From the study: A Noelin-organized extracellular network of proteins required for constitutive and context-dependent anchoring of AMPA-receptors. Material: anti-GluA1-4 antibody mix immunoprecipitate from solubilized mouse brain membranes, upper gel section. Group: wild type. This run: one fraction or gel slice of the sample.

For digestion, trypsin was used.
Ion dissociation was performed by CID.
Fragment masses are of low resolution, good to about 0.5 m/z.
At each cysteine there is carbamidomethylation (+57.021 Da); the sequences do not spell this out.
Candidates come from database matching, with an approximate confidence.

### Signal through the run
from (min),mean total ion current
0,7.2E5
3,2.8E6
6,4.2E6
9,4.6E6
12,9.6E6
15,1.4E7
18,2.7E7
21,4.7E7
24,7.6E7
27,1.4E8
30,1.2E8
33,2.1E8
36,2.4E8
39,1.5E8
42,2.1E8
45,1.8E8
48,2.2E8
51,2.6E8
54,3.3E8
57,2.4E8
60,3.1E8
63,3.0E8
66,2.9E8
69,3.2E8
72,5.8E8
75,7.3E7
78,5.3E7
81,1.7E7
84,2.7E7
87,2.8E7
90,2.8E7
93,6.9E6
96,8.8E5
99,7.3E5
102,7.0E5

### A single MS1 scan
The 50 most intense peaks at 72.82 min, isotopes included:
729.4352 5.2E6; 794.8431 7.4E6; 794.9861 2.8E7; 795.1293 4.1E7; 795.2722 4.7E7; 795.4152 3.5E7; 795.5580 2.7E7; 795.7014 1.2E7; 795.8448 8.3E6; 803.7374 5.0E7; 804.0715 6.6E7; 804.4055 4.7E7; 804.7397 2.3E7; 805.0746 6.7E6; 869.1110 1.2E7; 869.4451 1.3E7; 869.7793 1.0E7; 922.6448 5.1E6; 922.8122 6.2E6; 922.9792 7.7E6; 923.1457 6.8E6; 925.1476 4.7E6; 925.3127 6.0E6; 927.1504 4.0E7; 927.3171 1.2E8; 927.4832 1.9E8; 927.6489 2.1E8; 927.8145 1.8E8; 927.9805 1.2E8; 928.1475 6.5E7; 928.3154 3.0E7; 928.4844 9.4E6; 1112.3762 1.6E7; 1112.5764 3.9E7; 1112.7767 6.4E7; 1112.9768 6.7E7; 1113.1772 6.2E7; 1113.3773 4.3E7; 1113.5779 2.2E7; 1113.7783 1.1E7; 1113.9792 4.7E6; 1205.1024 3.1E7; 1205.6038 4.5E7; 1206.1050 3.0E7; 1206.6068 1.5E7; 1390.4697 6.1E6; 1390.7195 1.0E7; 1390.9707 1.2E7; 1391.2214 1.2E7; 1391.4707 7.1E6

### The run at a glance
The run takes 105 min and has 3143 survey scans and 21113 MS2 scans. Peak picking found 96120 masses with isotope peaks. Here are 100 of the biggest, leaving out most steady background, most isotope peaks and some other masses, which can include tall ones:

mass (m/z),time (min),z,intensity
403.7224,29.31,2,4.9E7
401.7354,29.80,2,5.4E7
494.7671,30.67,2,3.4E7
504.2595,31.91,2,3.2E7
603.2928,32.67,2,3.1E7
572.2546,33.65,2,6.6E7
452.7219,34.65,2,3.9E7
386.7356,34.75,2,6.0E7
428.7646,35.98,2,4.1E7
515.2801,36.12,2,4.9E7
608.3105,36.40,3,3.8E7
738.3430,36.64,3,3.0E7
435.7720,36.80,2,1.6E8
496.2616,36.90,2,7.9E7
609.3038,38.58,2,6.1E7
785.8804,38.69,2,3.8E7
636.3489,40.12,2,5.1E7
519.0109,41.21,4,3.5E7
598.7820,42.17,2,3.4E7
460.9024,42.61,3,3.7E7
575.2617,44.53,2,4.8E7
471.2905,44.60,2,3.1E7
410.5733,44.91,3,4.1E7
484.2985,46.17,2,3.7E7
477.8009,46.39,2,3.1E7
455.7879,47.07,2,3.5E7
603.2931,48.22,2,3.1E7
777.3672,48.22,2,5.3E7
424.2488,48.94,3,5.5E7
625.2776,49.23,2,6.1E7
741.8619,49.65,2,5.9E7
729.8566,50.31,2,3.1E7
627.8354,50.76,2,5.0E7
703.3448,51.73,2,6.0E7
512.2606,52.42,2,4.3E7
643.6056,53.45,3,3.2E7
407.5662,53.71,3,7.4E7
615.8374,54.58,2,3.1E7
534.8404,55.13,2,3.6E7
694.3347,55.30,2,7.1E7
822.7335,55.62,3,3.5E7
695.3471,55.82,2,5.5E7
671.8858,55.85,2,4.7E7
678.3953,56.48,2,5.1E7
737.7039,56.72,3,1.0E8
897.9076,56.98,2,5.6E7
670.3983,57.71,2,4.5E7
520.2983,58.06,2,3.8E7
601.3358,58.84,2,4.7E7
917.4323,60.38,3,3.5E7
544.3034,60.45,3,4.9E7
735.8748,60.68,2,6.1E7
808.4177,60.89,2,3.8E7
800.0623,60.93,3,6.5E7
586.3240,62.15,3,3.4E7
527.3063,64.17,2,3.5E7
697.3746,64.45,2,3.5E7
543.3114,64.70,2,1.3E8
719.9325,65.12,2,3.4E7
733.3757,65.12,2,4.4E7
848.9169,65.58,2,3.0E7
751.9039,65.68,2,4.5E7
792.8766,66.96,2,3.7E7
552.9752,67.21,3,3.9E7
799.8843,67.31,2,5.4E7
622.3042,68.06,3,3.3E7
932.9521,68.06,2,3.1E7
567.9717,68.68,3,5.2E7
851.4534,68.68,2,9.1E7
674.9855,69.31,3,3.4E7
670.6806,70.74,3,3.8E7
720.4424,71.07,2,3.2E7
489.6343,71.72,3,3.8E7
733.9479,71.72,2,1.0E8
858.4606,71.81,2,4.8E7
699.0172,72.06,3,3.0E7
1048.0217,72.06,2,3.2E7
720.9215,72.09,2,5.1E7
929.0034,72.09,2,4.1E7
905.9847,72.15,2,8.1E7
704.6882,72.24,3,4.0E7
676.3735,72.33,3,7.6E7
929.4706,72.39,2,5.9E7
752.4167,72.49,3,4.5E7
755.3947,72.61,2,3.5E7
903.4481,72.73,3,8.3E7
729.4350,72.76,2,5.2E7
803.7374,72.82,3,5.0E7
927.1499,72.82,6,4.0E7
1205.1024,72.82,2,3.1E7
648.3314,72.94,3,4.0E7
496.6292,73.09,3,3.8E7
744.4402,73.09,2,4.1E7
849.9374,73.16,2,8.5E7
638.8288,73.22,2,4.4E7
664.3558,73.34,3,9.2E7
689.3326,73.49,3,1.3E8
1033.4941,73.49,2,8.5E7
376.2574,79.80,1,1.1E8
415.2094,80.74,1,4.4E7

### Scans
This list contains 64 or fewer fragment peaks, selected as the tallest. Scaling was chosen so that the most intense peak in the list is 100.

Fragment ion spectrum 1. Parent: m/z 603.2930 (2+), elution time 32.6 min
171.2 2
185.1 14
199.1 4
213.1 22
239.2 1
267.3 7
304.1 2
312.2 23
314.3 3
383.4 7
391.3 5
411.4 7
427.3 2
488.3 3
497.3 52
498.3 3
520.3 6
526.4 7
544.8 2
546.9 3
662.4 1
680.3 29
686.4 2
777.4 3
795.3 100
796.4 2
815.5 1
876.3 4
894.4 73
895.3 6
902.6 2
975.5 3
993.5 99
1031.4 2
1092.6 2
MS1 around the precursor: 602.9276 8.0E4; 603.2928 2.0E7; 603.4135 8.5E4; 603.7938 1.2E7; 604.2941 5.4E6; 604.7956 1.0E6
Candidates, best first:
  LVVVDCESER: 0.99
Matched peaks:
171.2 2 ?
185.1 14 a2
199.1 4 ?
213.1 22 b2
239.2 1 ?
267.3 7 ?
304.1 2 y2
312.2 23 b3
314.3 3 ?
383.4 7 a4
391.3 5 y3
411.4 7 b4
427.3 2 ?
488.3 3 y8-H2O^2
497.3 52 y8^2
498.3 3 ?
520.3 6 y4
526.4 7 b5
544.8 2 ?
546.9 3 y9^2
662.4 1 y5-H2O
680.3 29 y5
686.4 2 b6
777.4 3 y6-H2O
795.3 100 y6
796.4 2 y6 iso1
815.5 1 b7
876.3 4 y7-H2O
894.4 73 y7
895.3 6 y7 iso1
902.6 2 ?
975.5 3 y8-H2O
993.5 99 y8
1031.4 2 b9
1092.6 2 y9

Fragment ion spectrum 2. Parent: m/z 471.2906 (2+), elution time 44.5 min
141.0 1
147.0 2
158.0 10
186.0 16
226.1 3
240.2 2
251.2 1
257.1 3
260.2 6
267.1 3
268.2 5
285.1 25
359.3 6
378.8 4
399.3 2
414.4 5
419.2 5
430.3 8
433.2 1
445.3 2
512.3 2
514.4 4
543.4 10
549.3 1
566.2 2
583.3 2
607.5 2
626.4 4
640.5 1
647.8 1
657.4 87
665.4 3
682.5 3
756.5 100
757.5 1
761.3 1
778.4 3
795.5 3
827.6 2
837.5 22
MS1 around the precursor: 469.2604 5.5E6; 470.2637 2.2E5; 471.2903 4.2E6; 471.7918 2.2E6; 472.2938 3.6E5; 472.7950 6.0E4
Candidates, best first:
  NAVNLAVLK: 0.99
Matched peaks:
141.0 1 ?
147.0 2 ?
158.0 10 a2
186.0 16 b2
226.1 3 ?
240.2 2 ?
251.2 1 ?
257.1 3 a3
260.2 6 y2
267.1 3 b3-H2O
268.2 5 b3-NH3
285.1 25 b3
359.3 6 y3
378.8 4 y7^2
399.3 2 ?
414.4 5 y8^2
419.2 5 ?
430.3 8 y4
433.2 1 ?
445.3 2 ?
512.3 2 b5
514.4 4 ?
543.4 10 y5
549.3 1 ?
566.2 2 ?
583.3 2 b6
607.5 2 ?
626.4 4 ?
640.5 1 ?
647.8 1 ?
657.4 87 y6
665.4 3 b7-NH3
682.5 3 b7
756.5 100 y7
757.5 1 y7 iso1
761.3 1 ?
778.4 3 b8-NH3
795.5 3 b8
827.6 2 y8
837.5 22 ?

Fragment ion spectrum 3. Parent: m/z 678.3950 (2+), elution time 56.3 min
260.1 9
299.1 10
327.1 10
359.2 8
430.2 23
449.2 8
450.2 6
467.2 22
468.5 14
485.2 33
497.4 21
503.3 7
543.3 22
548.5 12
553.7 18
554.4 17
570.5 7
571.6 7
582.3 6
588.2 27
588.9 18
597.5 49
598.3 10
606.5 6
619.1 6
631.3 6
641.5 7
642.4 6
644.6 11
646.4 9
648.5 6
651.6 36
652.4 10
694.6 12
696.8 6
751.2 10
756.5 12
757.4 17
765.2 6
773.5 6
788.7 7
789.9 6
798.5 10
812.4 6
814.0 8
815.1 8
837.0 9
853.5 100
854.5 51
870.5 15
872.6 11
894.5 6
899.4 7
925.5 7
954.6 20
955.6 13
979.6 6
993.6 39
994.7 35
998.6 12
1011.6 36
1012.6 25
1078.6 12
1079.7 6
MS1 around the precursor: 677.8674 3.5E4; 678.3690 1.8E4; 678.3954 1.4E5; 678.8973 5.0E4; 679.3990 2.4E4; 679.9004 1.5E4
Candidates, best first:
  GSSLGTPVNLAVLK: 0.99
Matched peaks:
260.1 9 y2
299.1 10 ?
327.1 10 b4-H2O
359.2 8 y3
430.2 23 y4
449.2 8 ?
450.2 6 ?
467.2 22 ?
468.5 14 ?
485.2 33 b6-H2O
497.4 21 y10-H2O^2
503.3 7 b6
543.3 22 y5
548.5 12 ?
553.7 18 ?
554.4 17 ?
570.5 7 ?
571.6 7 ?
582.3 6 b7-H2O
588.2 27 ?
588.9 18 ?
597.5 49 y12-H2O^2
598.3 10 ?
606.5 6 y12^2
619.1 6 ?
631.3 6 ?
641.5 7 ?
642.4 6 ?
644.6 11 ?
646.4 9 ?
648.5 6 ?
651.6 36 ?
652.4 10 ?
694.6 12 ?
696.8 6 ?
751.2 10 ?
756.5 12 y7
757.4 17 ?
765.2 6 ?
773.5 6 ?
788.7 7 ?
789.9 6 ?
798.5 10 ?
812.4 6 ?
814.0 8 ?
815.1 8 ?
837.0 9 ?
853.5 100 y8
854.5 51 y8 iso1
870.5 15 ?
872.6 11 ?
894.5 6 ?
899.4 7 ?
925.5 7 ?
954.6 20 y9
955.6 13 y9 iso1
979.6 6 ?
993.6 39 ?
994.7 35 ?
998.6 12 ?
1011.6 36 y10
1012.6 25 y10 iso1
1078.6 12 b12-H2O
1079.7 6 ?

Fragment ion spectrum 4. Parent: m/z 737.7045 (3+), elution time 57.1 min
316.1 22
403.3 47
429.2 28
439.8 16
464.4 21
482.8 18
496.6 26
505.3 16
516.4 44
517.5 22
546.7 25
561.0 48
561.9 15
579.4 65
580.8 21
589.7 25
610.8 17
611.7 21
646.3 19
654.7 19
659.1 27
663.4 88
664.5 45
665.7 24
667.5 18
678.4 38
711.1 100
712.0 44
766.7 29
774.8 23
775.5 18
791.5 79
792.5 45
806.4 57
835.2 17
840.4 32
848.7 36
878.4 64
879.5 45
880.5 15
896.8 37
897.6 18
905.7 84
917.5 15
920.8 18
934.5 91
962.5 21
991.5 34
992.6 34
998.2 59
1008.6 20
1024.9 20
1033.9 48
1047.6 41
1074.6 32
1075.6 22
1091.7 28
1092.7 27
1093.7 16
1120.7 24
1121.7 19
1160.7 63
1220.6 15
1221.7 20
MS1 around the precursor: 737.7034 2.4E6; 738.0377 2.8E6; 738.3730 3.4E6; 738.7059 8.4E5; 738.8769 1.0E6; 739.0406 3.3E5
Candidates, best first:
  LGEHNIDVLEGNEQFINAAK: 0.99
Matched peaks:
316.1 22 ?
403.3 47 y4
429.2 28 ?
439.8 16 b8^2
464.4 21 ?
482.8 18 ?
496.6 26 b9^2
505.3 16 ?
516.4 44 y5
517.5 22 ?
546.7 25 y10^2
561.0 48 b10^2
561.9 15 ?
579.4 65 ?
580.8 21 ?
589.7 25 ?
610.8 17 y11^2
611.7 21 ?
646.3 19 b12^2 or b6-H2O
654.7 19 ?
659.1 27 ?
663.4 88 y6
664.5 45 y6 iso1
665.7 24 ?
667.5 18 y12^2
678.4 38 ?
711.1 100 b13^2
712.0 44 ?
766.7 29 ?
774.8 23 b14^2 or y14^2
775.5 18 ?
791.5 79 y7
792.5 45 y7 iso1
806.4 57 ?
835.2 17 ?
840.4 32 ?
848.7 36 b15^2
878.4 64 b8
879.5 45 b8 iso1
880.5 15 ?
896.8 37 ?
897.6 18 ?
905.7 84 ?
917.5 15 ?
920.8 18 ?
934.5 91 ?
962.5 21 ?
991.5 34 b9
992.6 34 ?
998.2 59 ?
1008.6 20 ?
1024.9 20 ?
1033.9 48 ?
1047.6 41 ?
1074.6 32 ?
1075.6 22 ?
1091.7 28 y10
1092.7 27 ?
1093.7 16 ?
1120.7 24 b10
1121.7 19 b10 iso1
1160.7 63 ?
1220.6 15 y11
1221.7 20 ?

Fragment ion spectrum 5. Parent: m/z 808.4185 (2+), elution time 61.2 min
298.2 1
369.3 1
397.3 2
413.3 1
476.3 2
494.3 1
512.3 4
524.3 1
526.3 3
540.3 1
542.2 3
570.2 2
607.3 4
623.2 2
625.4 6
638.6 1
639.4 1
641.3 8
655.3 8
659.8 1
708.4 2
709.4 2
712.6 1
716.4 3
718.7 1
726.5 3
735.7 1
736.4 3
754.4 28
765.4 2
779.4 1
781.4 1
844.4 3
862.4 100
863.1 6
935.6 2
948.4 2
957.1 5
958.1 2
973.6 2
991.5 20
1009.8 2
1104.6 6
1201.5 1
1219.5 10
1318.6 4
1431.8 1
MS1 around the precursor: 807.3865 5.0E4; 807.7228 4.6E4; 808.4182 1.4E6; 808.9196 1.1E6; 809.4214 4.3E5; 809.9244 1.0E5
Candidates, best first:
  AILVDLEPGTMDSVR: 0.99
Matched peaks:
298.2 1 b3
369.3 1 ?
397.3 2 b4
413.3 1 ?
476.3 2 y4
494.3 1 ?
512.3 4 b5
524.3 1 ?
526.3 3 ?
540.3 1 ?
542.2 3 ?
570.2 2 ?
607.3 4 ?
623.2 2 ?
625.4 6 b6
638.6 1 ?
639.4 1 ?
641.3 8 ?
655.3 8 ?
659.8 1 ?
708.4 2 y6
709.4 2 ?
712.6 1 ?
716.4 3 y13^2
718.7 1 ?
726.5 3 a7
735.7 1 ?
736.4 3 b7-H2O
754.4 28 b7
765.4 2 y7
779.4 1 ?
781.4 1 ?
844.4 3 y8-H2O
862.4 100 y8
863.1 6 ?
935.6 2 ?
948.4 2 ?
957.1 5 ?
958.1 2 ?
973.6 2 ?
991.5 20 y9
1009.8 2 b10
1104.6 6 y10
1201.5 1 ?
1219.5 10 y11
1318.6 4 y12
1431.8 1 ?

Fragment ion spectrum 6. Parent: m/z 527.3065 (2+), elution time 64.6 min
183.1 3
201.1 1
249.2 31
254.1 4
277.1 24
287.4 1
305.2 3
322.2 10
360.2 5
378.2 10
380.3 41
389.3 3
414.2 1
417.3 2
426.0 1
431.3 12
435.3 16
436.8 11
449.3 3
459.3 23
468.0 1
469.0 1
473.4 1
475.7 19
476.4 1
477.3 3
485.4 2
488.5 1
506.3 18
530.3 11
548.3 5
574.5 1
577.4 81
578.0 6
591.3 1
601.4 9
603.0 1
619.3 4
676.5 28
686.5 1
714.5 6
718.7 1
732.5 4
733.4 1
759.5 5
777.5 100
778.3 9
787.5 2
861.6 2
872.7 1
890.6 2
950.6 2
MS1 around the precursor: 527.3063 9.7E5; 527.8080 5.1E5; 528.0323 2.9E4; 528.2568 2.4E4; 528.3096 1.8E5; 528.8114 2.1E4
Candidates, best first:
  YLTVAAIFR: 0.99
Matched peaks:
183.1 3 ?
201.1 1 ?
249.2 31 a2
254.1 4 y4^2
277.1 24 b2
287.4 1 ?
305.2 3 y2-NH3
322.2 10 y2
360.2 5 b3-H2O
378.2 10 b3
380.3 41 y7-H2O^2
389.3 3 y7^2
414.2 1 ?
417.3 2 y3-H2O
426.0 1 ?
431.3 12 ?
435.3 16 y3
436.8 11 y8-H2O^2
449.3 3 a4
459.3 23 b4-H2O
468.0 1 ?
469.0 1 ?
473.4 1 ?
475.7 19 ?
476.4 1 ?
477.3 3 b4
485.4 2 ?
488.5 1 ?
506.3 18 y4
530.3 11 b5-H2O
548.3 5 b5
574.5 1 ?
577.4 81 y5
578.0 6 ?
591.3 1 ?
601.4 9 b6-H2O
603.0 1 ?
619.3 4 b6
676.5 28 y6
686.5 1 ?
714.5 6 b7-H2O
718.7 1 ?
732.5 4 b7
733.4 1 b7 iso1
759.5 5 y7-H2O
777.5 100 y7
778.3 9 y7 iso1
787.5 2 ?
861.6 2 b8-H2O
872.7 1 ?
890.6 2 ?
950.6 2 ?

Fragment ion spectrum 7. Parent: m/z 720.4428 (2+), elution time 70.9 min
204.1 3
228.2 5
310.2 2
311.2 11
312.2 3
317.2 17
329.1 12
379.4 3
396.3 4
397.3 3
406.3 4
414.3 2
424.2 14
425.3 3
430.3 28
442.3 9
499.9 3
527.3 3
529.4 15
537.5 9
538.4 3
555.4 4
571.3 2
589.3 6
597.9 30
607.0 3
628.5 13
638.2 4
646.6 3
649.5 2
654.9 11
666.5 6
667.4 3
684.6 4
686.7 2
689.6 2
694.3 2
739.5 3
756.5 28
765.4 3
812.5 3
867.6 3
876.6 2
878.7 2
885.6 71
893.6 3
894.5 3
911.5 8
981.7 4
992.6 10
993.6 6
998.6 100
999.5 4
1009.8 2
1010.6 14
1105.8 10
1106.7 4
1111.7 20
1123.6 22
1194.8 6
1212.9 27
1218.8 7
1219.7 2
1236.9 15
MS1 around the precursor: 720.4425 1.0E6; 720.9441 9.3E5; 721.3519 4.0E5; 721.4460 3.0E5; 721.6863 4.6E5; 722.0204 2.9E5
Candidates, best first:
  INTILEQVVILGK: 0.99
Matched peaks:
204.1 3 y2
228.2 5 b2
310.2 2 ?
311.2 11 b3-H2O
312.2 3 ?
317.2 17 y3
329.1 12 b3
379.4 3 ?
396.3 4 ?
397.3 3 ?
406.3 4 ?
414.3 2 a4
424.2 14 b4-H2O
425.3 3 ?
430.3 28 y4
442.3 9 b4
499.9 3 y9^2
527.3 3 a5
529.4 15 y5
537.5 9 b5-H2O
538.4 3 ?
555.4 4 b5
571.3 2 ?
589.3 6 ?
597.9 30 y11-H2O^2
607.0 3 y11^2
628.5 13 y6
638.2 4 ?
646.6 3 ?
649.5 2 ?
654.9 11 y12-H2O^2
666.5 6 b6-H2O
667.4 3 ?
684.6 4 ?
686.7 2 ?
689.6 2 ?
694.3 2 ?
739.5 3 y7-NH3
756.5 28 y7
765.4 3 ?
812.5 3 b7
867.6 3 y8-H2O
876.6 2 ?
878.7 2 ?
885.6 71 y8
893.6 3 b8-H2O
894.5 3 b8-NH3
911.5 8 b8
981.7 4 ?
992.6 10 b9-H2O
993.6 6 ?
998.6 100 y9
999.5 4 y9 iso1
1009.8 2 ?
1010.6 14 b9
1105.8 10 b10-H2O
1106.7 4 ?
1111.7 20 y10
1123.6 22 b10
1194.8 6 y11-H2O
1212.9 27 y11
1218.8 7 b11-H2O
1219.7 2 ?
1236.9 15 b11

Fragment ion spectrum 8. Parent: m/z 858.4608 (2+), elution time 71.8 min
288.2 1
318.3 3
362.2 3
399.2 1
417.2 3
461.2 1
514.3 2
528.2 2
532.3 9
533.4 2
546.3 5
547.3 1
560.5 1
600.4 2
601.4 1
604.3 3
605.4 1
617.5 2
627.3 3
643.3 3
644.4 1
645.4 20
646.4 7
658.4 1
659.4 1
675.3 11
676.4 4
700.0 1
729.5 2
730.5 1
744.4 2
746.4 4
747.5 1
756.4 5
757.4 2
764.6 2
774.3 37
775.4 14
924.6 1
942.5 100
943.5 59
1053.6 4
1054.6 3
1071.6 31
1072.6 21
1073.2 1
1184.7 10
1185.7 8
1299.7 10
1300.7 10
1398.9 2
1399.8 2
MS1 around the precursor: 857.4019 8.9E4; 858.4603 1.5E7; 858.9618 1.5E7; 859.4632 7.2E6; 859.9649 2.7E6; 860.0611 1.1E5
Candidates, best first:
  AVFVDLEPTVIDEIR: 0.99
Matched peaks:
288.2 1 ?
318.3 3 b3
362.2 3 ?
399.2 1 ?
417.2 3 ?
461.2 1 ?
514.3 2 ?
528.2 2 ?
532.3 9 y4 or b5
533.4 2 ?
546.3 5 ?
547.3 1 ?
560.5 1 ?
600.4 2 ?
601.4 1 ?
604.3 3 ?
605.4 1 ?
617.5 2 ?
627.3 3 ?
643.3 3 ?
644.4 1 ?
645.4 20 y5 or b6
646.4 7 ?
658.4 1 ?
659.4 1 ?
675.3 11 ?
676.4 4 ?
700.0 1 ?
729.5 2 ?
730.5 1 ?
744.4 2 y6
746.4 4 a7
747.5 1 ?
756.4 5 b7-H2O
757.4 2 ?
764.6 2 ?
774.3 37 b7
775.4 14 b7 iso1
924.6 1 ?
942.5 100 y8
943.5 59 y8 iso1
1053.6 4 ?
1054.6 3 ?
1071.6 31 y9
1072.6 21 y9 iso1
1073.2 1 ?
1184.7 10 y10 or b11
1185.7 8 ?
1299.7 10 y11 or b12
1300.7 10 ?
1398.9 2 ?
1399.8 2 ?

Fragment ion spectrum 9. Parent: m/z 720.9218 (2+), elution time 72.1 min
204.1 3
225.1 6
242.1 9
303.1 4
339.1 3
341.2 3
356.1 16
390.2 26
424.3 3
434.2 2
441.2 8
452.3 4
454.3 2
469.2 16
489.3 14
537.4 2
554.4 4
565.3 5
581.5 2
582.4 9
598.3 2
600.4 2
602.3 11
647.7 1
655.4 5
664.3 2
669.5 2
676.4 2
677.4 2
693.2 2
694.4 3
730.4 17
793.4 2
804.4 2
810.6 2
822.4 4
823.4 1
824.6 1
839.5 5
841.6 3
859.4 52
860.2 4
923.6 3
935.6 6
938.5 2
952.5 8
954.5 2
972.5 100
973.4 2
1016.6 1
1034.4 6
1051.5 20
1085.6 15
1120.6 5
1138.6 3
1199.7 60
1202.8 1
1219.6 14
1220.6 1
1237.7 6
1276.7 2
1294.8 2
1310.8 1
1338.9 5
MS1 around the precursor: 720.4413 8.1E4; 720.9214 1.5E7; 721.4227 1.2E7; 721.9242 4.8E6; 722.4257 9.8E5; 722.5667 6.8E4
Candidates, best first:
  LQNILEQIVSVGK: 0.99
Matched peaks:
204.1 3 y2
225.1 6 b2-NH3
242.1 9 b2
303.1 4 y3
339.1 3 b3-NH3
341.2 3 ?
356.1 16 b3
390.2 26 y4
424.3 3 ?
434.2 2 ?
441.2 8 a4
452.3 4 b4-NH3
454.3 2 ?
469.2 16 b4
489.3 14 y5
537.4 2 ?
554.4 4 a5
565.3 5 b5-NH3
581.5 2 ?
582.4 9 b5
598.3 2 ?
600.4 2 y11^2
602.3 11 y6
647.7 1 ?
655.4 5 ?
664.3 2 y12^2
669.5 2 ?
676.4 2 ?
677.4 2 ?
693.2 2 ?
694.4 3 b6-NH3
730.4 17 y7
793.4 2 ?
804.4 2 ?
810.6 2 ?
822.4 4 b7-NH3
823.4 1 b7-NH3 iso1
824.6 1 ?
839.5 5 b7
841.6 3 y8-H2O
859.4 52 y8
860.2 4 ?
923.6 3 ?
935.6 6 b8-NH3
938.5 2 ?
952.5 8 b8
954.5 2 ?
972.5 100 y9
973.4 2 y9 iso1
1016.6 1 ?
1034.4 6 ?
1051.5 20 b9
1085.6 15 y10
1120.6 5 b10-H2O
1138.6 3 b10
1199.7 60 y11
1202.8 1 ?
1219.6 14 b11-H2O
1220.6 1 ?
1237.7 6 b11
1276.7 2 b12-H2O
1294.8 2 b12
1310.8 1 ?
1338.9 5 ?

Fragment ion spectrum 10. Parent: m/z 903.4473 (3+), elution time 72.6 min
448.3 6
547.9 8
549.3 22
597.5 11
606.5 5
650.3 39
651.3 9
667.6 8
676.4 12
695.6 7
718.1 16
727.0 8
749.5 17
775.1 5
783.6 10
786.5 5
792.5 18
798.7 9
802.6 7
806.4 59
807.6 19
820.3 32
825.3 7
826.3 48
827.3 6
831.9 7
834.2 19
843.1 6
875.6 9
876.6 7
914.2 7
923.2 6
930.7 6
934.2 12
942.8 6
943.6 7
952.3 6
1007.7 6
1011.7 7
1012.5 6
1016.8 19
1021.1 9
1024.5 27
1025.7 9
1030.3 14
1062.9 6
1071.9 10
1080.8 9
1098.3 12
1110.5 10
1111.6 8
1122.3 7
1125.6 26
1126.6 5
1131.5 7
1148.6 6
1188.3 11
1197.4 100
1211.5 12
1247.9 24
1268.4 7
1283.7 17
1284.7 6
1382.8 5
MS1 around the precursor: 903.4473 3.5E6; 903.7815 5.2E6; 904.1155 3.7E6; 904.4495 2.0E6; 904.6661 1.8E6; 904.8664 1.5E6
Candidates, best first:
  LTTPTYGDLNHLVSATMSGVTTCLR: 0.99
Matched peaks:
448.3 6 y3
547.9 8 ?
549.3 22 y4
597.5 11 ?
606.5 5 ?
650.3 39 y5
651.3 9 y5 iso1
667.6 8 ?
676.4 12 ?
695.6 7 ?
718.1 16 ?
727.0 8 ?
749.5 17 y6
775.1 5 ?
783.6 10 b15-H2O^2
786.5 5 ?
792.5 18 b15^2
798.7 9 y22^3
802.6 7 ?
806.4 59 y7
807.6 19 y7 iso1
820.3 32 ?
825.3 7 ?
826.3 48 y23-H2O^3
827.3 6 ?
831.9 7 ?
834.2 19 b16-H2O^2
843.1 6 b16^2
875.6 9 y8-H2O
876.6 7 ?
914.2 7 ?
923.2 6 ?
930.7 6 y17^2
934.2 12 ?
942.8 6 ?
943.6 7 ?
952.3 6 ?
1007.7 6 ?
1011.7 7 ?
1012.5 6 ?
1016.8 19 y19^2
1021.1 9 b20-H2O^2
1024.5 27 y9
1025.7 9 y9 iso1
1030.3 14 b20^2
1062.9 6 ?
1071.9 10 ?
1080.8 9 b21^2
1098.3 12 y20^2
1110.5 10 ?
1111.6 8 ?
1122.3 7 ?
1125.6 26 y10
1126.6 5 y10 iso1
1131.5 7 ?
1148.6 6 y21^2
1188.3 11 y22-H2O^2
1197.4 100 y22^2
1211.5 12 b23^2
1247.9 24 y23^2
1268.4 7 ?
1283.7 17 y12
1284.7 6 y12 iso1
1382.8 5 y13

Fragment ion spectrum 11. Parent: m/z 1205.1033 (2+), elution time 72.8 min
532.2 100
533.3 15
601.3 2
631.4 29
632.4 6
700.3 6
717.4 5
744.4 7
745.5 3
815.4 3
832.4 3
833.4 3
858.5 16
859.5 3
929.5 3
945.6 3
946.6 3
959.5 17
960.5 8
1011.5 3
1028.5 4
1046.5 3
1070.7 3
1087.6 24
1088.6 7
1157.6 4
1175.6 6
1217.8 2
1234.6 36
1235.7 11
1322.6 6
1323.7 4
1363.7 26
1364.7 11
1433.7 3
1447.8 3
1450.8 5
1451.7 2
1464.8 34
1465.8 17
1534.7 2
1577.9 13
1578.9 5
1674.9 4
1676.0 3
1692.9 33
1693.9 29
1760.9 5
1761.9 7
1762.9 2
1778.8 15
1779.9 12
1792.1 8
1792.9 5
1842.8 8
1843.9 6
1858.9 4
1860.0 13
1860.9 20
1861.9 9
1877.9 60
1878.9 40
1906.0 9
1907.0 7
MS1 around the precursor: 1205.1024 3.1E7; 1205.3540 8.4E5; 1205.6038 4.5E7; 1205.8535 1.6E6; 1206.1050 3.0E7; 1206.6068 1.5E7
Candidates, best first:
  FDGALNVDLTEFQTNLVPYPR: 0.99
Matched peaks:
532.2 100 y4
533.3 15 y4 iso1
601.3 2 b6-NH3
631.4 29 y5
632.4 6 y5 iso1
700.3 6 b7-NH3
717.4 5 b7
744.4 7 y6
745.5 3 y6 iso1
815.4 3 b8-NH3
832.4 3 b8
833.4 3 ?
858.5 16 y7
859.5 3 y7 iso1
929.5 3 ?
945.6 3 b9
946.6 3 ?
959.5 17 y8
960.5 8 y8 iso1
1011.5 3 ?
1028.5 4 b10-H2O
1046.5 3 b10
1070.7 3 ?
1087.6 24 y9
1088.6 7 y9 iso1
1157.6 4 b11-H2O
1175.6 6 b11
1217.8 2 ?
1234.6 36 y10
1235.7 11 y10 iso1
1322.6 6 b12
1323.7 4 b12 iso1
1363.7 26 y11
1364.7 11 y11 iso1
1433.7 3 b13-NH3
1447.8 3 y12-NH3
1450.8 5 ?
1451.7 2 ?
1464.8 34 y12
1465.8 17 y12 iso1
1534.7 2 b14-NH3
1577.9 13 y13
1578.9 5 y13 iso1
1674.9 4 y14-H2O
1676.0 3 y14-H2O iso1
1692.9 33 y14
1693.9 29 y14 iso1
1760.9 5 b16-H2O
1761.9 7 b16-NH3
1762.9 2 b16-NH3 iso1
1778.8 15 b16
1779.9 12 b16 iso1
1792.1 8 ?
1792.9 5 ?
1842.8 8 ?
1843.9 6 ?
1858.9 4 ?
1860.0 13 b17-H2O
1860.9 20 b17-NH3
1861.9 9 b17-NH3 iso1
1877.9 60 b17
1878.9 40 b17 iso1
1906.0 9 y16
1907.0 7 y16 iso1

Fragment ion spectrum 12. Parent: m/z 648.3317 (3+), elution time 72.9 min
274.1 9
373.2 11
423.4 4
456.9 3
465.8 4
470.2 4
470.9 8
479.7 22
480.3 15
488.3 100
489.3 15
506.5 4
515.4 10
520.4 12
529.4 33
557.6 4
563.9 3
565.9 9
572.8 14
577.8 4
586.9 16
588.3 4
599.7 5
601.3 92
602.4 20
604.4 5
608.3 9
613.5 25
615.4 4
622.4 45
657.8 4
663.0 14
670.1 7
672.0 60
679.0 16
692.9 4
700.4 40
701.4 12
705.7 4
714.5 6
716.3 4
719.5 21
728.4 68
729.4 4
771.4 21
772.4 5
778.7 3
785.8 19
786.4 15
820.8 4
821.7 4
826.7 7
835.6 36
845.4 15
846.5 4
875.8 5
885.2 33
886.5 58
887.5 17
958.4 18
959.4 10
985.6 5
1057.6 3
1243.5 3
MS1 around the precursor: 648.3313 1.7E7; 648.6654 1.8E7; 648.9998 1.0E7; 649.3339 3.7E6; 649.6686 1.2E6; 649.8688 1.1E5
Candidates, best first:
  GHYTEGAELVDAVLDVVR: 0.99
Matched peaks:
274.1 9 y2
373.2 11 y3
423.4 4 b8^2
456.9 3 ?
465.8 4 ?
470.2 4 y4-H2O
470.9 8 b9-H2O^2
479.7 22 b9^2
480.3 15 ?
488.3 100 y4
489.3 15 y4 iso1
506.5 4 ?
515.4 10 ?
520.4 12 b10-H2O^2
529.4 33 b10^2
557.6 4 ?
563.9 3 ?
565.9 9 ?
572.8 14 ?
577.8 4 b11-H2O^2
586.9 16 b11^2
588.3 4 b5
599.7 5 ?
601.3 92 y5
602.4 20 y5 iso1
604.4 5 ?
608.3 9 ?
613.5 25 b12-H2O^2
615.4 4 ?
622.4 45 b12^2
657.8 4 ?
663.0 14 b13-H2O^2
670.1 7 ?
672.0 60 b13^2
679.0 16 ?
692.9 4 ?
700.4 40 y6
701.4 12 y6 iso1
705.7 4 ?
714.5 6 ?
716.3 4 b7
719.5 21 b14-H2O^2
728.4 68 b14^2
729.4 4 ?
771.4 21 y7
772.4 5 y7 iso1
778.7 3 ?
785.8 19 b15^2
786.4 15 ?
820.8 4 ?
821.7 4 ?
826.7 7 ?
835.6 36 b16^2
845.4 15 b8
846.5 4 b8 iso1
875.8 5 ?
885.2 33 b17^2
886.5 58 y8
887.5 17 y8 iso1
958.4 18 b9
959.4 10 b9 iso1
985.6 5 y9
1057.6 3 b10
1243.5 3 b12

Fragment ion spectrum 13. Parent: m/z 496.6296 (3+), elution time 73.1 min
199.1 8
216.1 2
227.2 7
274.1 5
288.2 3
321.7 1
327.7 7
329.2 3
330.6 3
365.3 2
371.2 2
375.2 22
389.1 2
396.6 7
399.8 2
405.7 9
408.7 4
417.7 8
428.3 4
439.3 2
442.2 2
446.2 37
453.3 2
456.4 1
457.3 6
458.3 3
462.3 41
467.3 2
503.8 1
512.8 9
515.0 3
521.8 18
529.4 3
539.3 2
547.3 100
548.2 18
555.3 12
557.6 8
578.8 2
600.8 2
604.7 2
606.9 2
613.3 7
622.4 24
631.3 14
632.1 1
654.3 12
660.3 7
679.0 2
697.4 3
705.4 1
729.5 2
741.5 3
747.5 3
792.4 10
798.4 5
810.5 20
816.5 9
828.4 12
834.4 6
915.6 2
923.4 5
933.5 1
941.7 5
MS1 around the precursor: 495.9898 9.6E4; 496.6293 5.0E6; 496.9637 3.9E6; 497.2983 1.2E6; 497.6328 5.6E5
Candidates, best first:
  LISQIVSSITASLR: 0.99
Matched peaks:
199.1 8 a2
216.1 2 ?
227.2 7 b2
274.1 5 y5^2
288.2 3 y2
321.7 1 ?
327.7 7 ?
329.2 3 ?
330.6 3 y6^2
365.3 2 ?
371.2 2 b7^2
375.2 22 y3
389.1 2 ?
396.6 7 ?
399.8 2 ?
405.7 9 b8-H2O^2
408.7 4 ?
417.7 8 y8^2
428.3 4 y4-H2O
439.3 2 ?
442.2 2 b4
446.2 37 y4
453.3 2 ?
456.4 1 ?
457.3 6 ?
458.3 3 ?
462.3 41 b9-H2O^2
467.3 2 y9^2
503.8 1 ?
512.8 9 b10-H2O^2
515.0 3 ?
521.8 18 b10^2
529.4 3 y5-H2O
539.3 2 ?
547.3 100 y5
548.2 18 y5 iso1
555.3 12 b5
557.6 8 b11^2
578.8 2 ?
600.8 2 ?
604.7 2 ?
606.9 2 ?
613.3 7 ?
622.4 24 y12-H2O^2
631.3 14 y12^2
632.1 1 ?
654.3 12 b6
660.3 7 y6
679.0 2 ?
697.4 3 ?
705.4 1 ?
729.5 2 ?
741.5 3 b7
747.5 3 y7
792.4 10 ?
798.4 5 ?
810.5 20 b8-H2O
816.5 9 ?
828.4 12 b8
834.4 6 y8
915.6 2 ?
923.4 5 ?
933.5 1 y9
941.7 5 b9

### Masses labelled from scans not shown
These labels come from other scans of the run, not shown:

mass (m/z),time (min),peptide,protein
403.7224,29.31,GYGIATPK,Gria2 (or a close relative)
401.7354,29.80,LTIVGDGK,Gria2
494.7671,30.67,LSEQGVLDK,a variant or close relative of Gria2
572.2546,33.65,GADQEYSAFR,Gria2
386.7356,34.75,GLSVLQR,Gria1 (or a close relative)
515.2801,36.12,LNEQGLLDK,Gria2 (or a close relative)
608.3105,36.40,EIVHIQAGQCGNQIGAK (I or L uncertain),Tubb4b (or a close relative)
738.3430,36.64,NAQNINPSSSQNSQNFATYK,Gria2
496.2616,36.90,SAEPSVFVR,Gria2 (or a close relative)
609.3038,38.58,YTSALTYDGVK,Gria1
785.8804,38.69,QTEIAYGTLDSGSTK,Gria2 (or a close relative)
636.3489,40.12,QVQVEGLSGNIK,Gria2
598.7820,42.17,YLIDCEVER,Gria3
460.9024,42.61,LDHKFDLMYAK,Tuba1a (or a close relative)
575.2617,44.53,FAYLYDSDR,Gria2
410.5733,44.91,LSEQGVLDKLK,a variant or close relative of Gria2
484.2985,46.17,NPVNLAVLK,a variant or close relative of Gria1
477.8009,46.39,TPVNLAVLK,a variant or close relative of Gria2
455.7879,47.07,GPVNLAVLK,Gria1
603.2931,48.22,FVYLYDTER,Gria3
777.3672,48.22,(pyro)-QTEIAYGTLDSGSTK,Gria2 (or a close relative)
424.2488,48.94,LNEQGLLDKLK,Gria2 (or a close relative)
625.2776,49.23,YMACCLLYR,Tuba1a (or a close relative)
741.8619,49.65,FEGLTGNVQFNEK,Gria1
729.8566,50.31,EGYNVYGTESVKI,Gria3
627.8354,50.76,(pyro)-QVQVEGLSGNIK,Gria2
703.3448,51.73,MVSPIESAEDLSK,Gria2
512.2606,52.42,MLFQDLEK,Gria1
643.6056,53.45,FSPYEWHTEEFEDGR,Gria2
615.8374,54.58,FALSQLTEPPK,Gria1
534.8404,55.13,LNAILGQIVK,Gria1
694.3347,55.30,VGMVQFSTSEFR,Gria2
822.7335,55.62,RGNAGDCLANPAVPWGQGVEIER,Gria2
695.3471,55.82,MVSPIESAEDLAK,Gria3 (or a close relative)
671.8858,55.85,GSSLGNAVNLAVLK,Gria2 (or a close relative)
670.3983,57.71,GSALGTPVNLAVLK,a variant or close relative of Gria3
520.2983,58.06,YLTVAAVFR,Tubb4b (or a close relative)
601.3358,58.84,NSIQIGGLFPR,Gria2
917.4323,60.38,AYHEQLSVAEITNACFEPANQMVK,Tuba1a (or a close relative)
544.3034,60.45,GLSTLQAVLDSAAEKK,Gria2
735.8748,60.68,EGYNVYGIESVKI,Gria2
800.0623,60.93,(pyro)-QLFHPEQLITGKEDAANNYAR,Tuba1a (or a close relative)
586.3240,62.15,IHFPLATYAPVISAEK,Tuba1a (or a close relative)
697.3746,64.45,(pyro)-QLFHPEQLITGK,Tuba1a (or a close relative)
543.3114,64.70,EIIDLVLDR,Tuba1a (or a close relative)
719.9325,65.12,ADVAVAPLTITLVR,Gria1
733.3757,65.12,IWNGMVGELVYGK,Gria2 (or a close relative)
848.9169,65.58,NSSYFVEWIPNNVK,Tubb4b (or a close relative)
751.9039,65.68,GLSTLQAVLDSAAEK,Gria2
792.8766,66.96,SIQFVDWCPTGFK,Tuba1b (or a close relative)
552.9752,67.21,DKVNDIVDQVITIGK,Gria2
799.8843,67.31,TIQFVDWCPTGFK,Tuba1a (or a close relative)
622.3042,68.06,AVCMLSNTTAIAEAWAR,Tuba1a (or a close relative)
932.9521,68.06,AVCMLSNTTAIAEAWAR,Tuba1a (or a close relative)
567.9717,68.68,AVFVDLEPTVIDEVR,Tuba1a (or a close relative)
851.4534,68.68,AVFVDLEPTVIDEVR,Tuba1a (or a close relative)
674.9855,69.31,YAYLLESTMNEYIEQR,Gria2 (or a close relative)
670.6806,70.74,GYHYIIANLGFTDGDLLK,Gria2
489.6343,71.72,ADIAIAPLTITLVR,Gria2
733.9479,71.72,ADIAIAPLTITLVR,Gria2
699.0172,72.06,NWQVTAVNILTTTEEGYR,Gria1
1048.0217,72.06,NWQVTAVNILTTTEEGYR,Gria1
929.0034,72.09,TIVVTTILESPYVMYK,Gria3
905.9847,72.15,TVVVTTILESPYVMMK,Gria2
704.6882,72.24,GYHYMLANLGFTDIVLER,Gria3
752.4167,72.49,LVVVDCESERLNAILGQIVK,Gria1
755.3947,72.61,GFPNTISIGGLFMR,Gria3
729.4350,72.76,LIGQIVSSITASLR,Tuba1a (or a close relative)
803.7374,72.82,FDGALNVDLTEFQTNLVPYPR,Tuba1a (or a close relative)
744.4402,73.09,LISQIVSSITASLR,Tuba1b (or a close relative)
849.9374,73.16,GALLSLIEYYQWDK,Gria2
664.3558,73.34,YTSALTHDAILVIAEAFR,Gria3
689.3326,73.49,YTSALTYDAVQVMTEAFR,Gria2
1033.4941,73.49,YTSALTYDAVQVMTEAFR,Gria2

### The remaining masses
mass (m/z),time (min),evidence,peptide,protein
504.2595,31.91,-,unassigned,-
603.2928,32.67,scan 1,LVVVDCESER,Gria1
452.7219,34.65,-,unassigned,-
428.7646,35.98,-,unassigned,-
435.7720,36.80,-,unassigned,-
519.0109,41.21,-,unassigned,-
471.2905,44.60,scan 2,NAVNLAVLK,Gria2 (or a close relative)
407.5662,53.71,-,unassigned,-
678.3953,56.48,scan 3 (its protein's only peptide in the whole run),GSSLGTPVNLAVLK,Gria2 (rests on one peptide)
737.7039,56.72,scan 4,LGEHNIDVLEGNEQFINAAK,"Trypsin (P00761) of Sus scrofa, a contaminant"
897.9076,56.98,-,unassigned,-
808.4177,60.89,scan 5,AILVDLEPGTMDSVR,Tubb5 (or a close relative)
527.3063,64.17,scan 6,YLTVAAIFR,Tubb2a (or a close relative)
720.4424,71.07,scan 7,INTILEQVVILGK,Gria3
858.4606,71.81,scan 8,AVFVDLEPTVIDEIR,Tuba4a
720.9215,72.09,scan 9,LQNILEQIVSVGK,Gria4
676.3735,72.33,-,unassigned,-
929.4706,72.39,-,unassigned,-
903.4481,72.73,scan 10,LTTPTYGDLNHLVSATMSGVTTCLR,Tubb4b (or a close relative)
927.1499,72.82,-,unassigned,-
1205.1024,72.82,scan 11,FDGALNVDLTEFQTNLVPYPR,Tuba1a (or a close relative)
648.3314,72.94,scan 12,GHYTEGAELVDAVLDVVR,Tubb4a
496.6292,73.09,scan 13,LISQIVSSITASLR,Tuba1b (or a close relative)
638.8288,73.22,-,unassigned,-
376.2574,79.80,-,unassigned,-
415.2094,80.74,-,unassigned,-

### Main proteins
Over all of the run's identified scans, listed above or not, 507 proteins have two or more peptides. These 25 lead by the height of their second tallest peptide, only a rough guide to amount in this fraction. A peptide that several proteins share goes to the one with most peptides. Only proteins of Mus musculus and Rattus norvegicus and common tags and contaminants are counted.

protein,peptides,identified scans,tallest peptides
"Tubulin alpha-1A chain (Tuba1a, P68369) (or a close relative)",70,563,1.3E8 1.2E8 1.0E8
"Glutamate receptor 2 (Gria2, P23819)",149,838,1.3E8 1.0E8 8.5E7
"Trypsin (P00761, Sus scrofa), a common contaminant",19,122,1.7E8 1.0E8 7.7E7
"Tubulin beta-4B chain (Tubb4b, P68372)",53,363,1.3E8 8.3E7 6.8E7
"Glutamate receptor 1 (Gria1, P23818)",64,279,6.1E7 6.0E7 5.9E7
"Glutamate receptor 3 (Gria3, Q9Z2W9)",73,321,9.2E7 5.5E7 4.5E7
"Tubulin alpha-1B chain (Tuba1b, P05213) (or a close relative)",3,23,4.1E7 3.7E7 2.9E6
"Tubulin alpha-4A chain (Tuba4a, P68368)",7,16,4.8E7 2.7E7 2.1E7
"Tubulin beta-2A chain (Tubb2a, Q7TMM9)",11,64,3.5E7 2.6E7 1.6E7
"Glutamate receptor 4 (Gria4, Q9Z2W8)",40,98,5.1E7 2.3E7 1.8E7
"Tubulin beta-4A chain (Tubb4a, Q9D6F9)",8,23,4.0E7 2.3E7 1.0E7
"Palmitoyl thioesterase CPT1C (Cpt1c, Q8BGD5)",36,69,2.4E7 2.0E7 9.4E6
"Tubulin beta-3 chain (Tubb3, Q9ERD7)",17,39,2.1E7 1.7E7 1.2E7
"AP-2 complex subunit beta (Ap2b1, Q9DBG3)",73,143,1.8E7 1.4E7 1.3E7
"Voltage-dependent calcium channel gamma-8 subunit (Cacng8, Q8VHW2)",14,61,1.4E7 1.2E7 1.1E7
"Vesicle-fusing ATPase (Nsf, P46460)",60,119,1.2E7 1.1E7 1.0E7
"Tubulin beta-5 chain (Tubb5, P99024)",7,26,3.8E7 1.1E7 7.6E6
"AP-2 complex subunit alpha-1 (Ap2a1, P17426)",66,119,1.5E7 1.0E7 1.0E7
"Sarcoplasmic/endoplasmic reticulum calcium ATPase 2 (Atp2a2, O55143)",54,90,9.8E6 8.6E6 7.8E6
"Microtubule-associated protein 2 (Map2, P20357)",122,218,1.1E7 8.3E6 6.9E6
"Spectrin alpha chain, non-erythrocytic 1 (Sptan1, P16546)",172,237,9.5E6 8.2E6 6.2E6
"Keratin, type II cytoskeletal 1 (KRT1, P04264, Homo sapiens), a common contaminant",43,66,1.9E7 7.8E6 7.0E6
"Heat shock cognate 71 kDa protein (Hspa8, P63017)",33,57,7.4E6 7.2E6 6.4E6
"Keratin, type I cytoskeletal 10 (KRT10, P13645, Homo sapiens), a common contaminant",30,50,7.6E6 6.7E6 6.3E6
"AP-2 complex subunit alpha-2 (Ap2a2, P17427)",42,74,7.1E6 6.4E6 5.8E6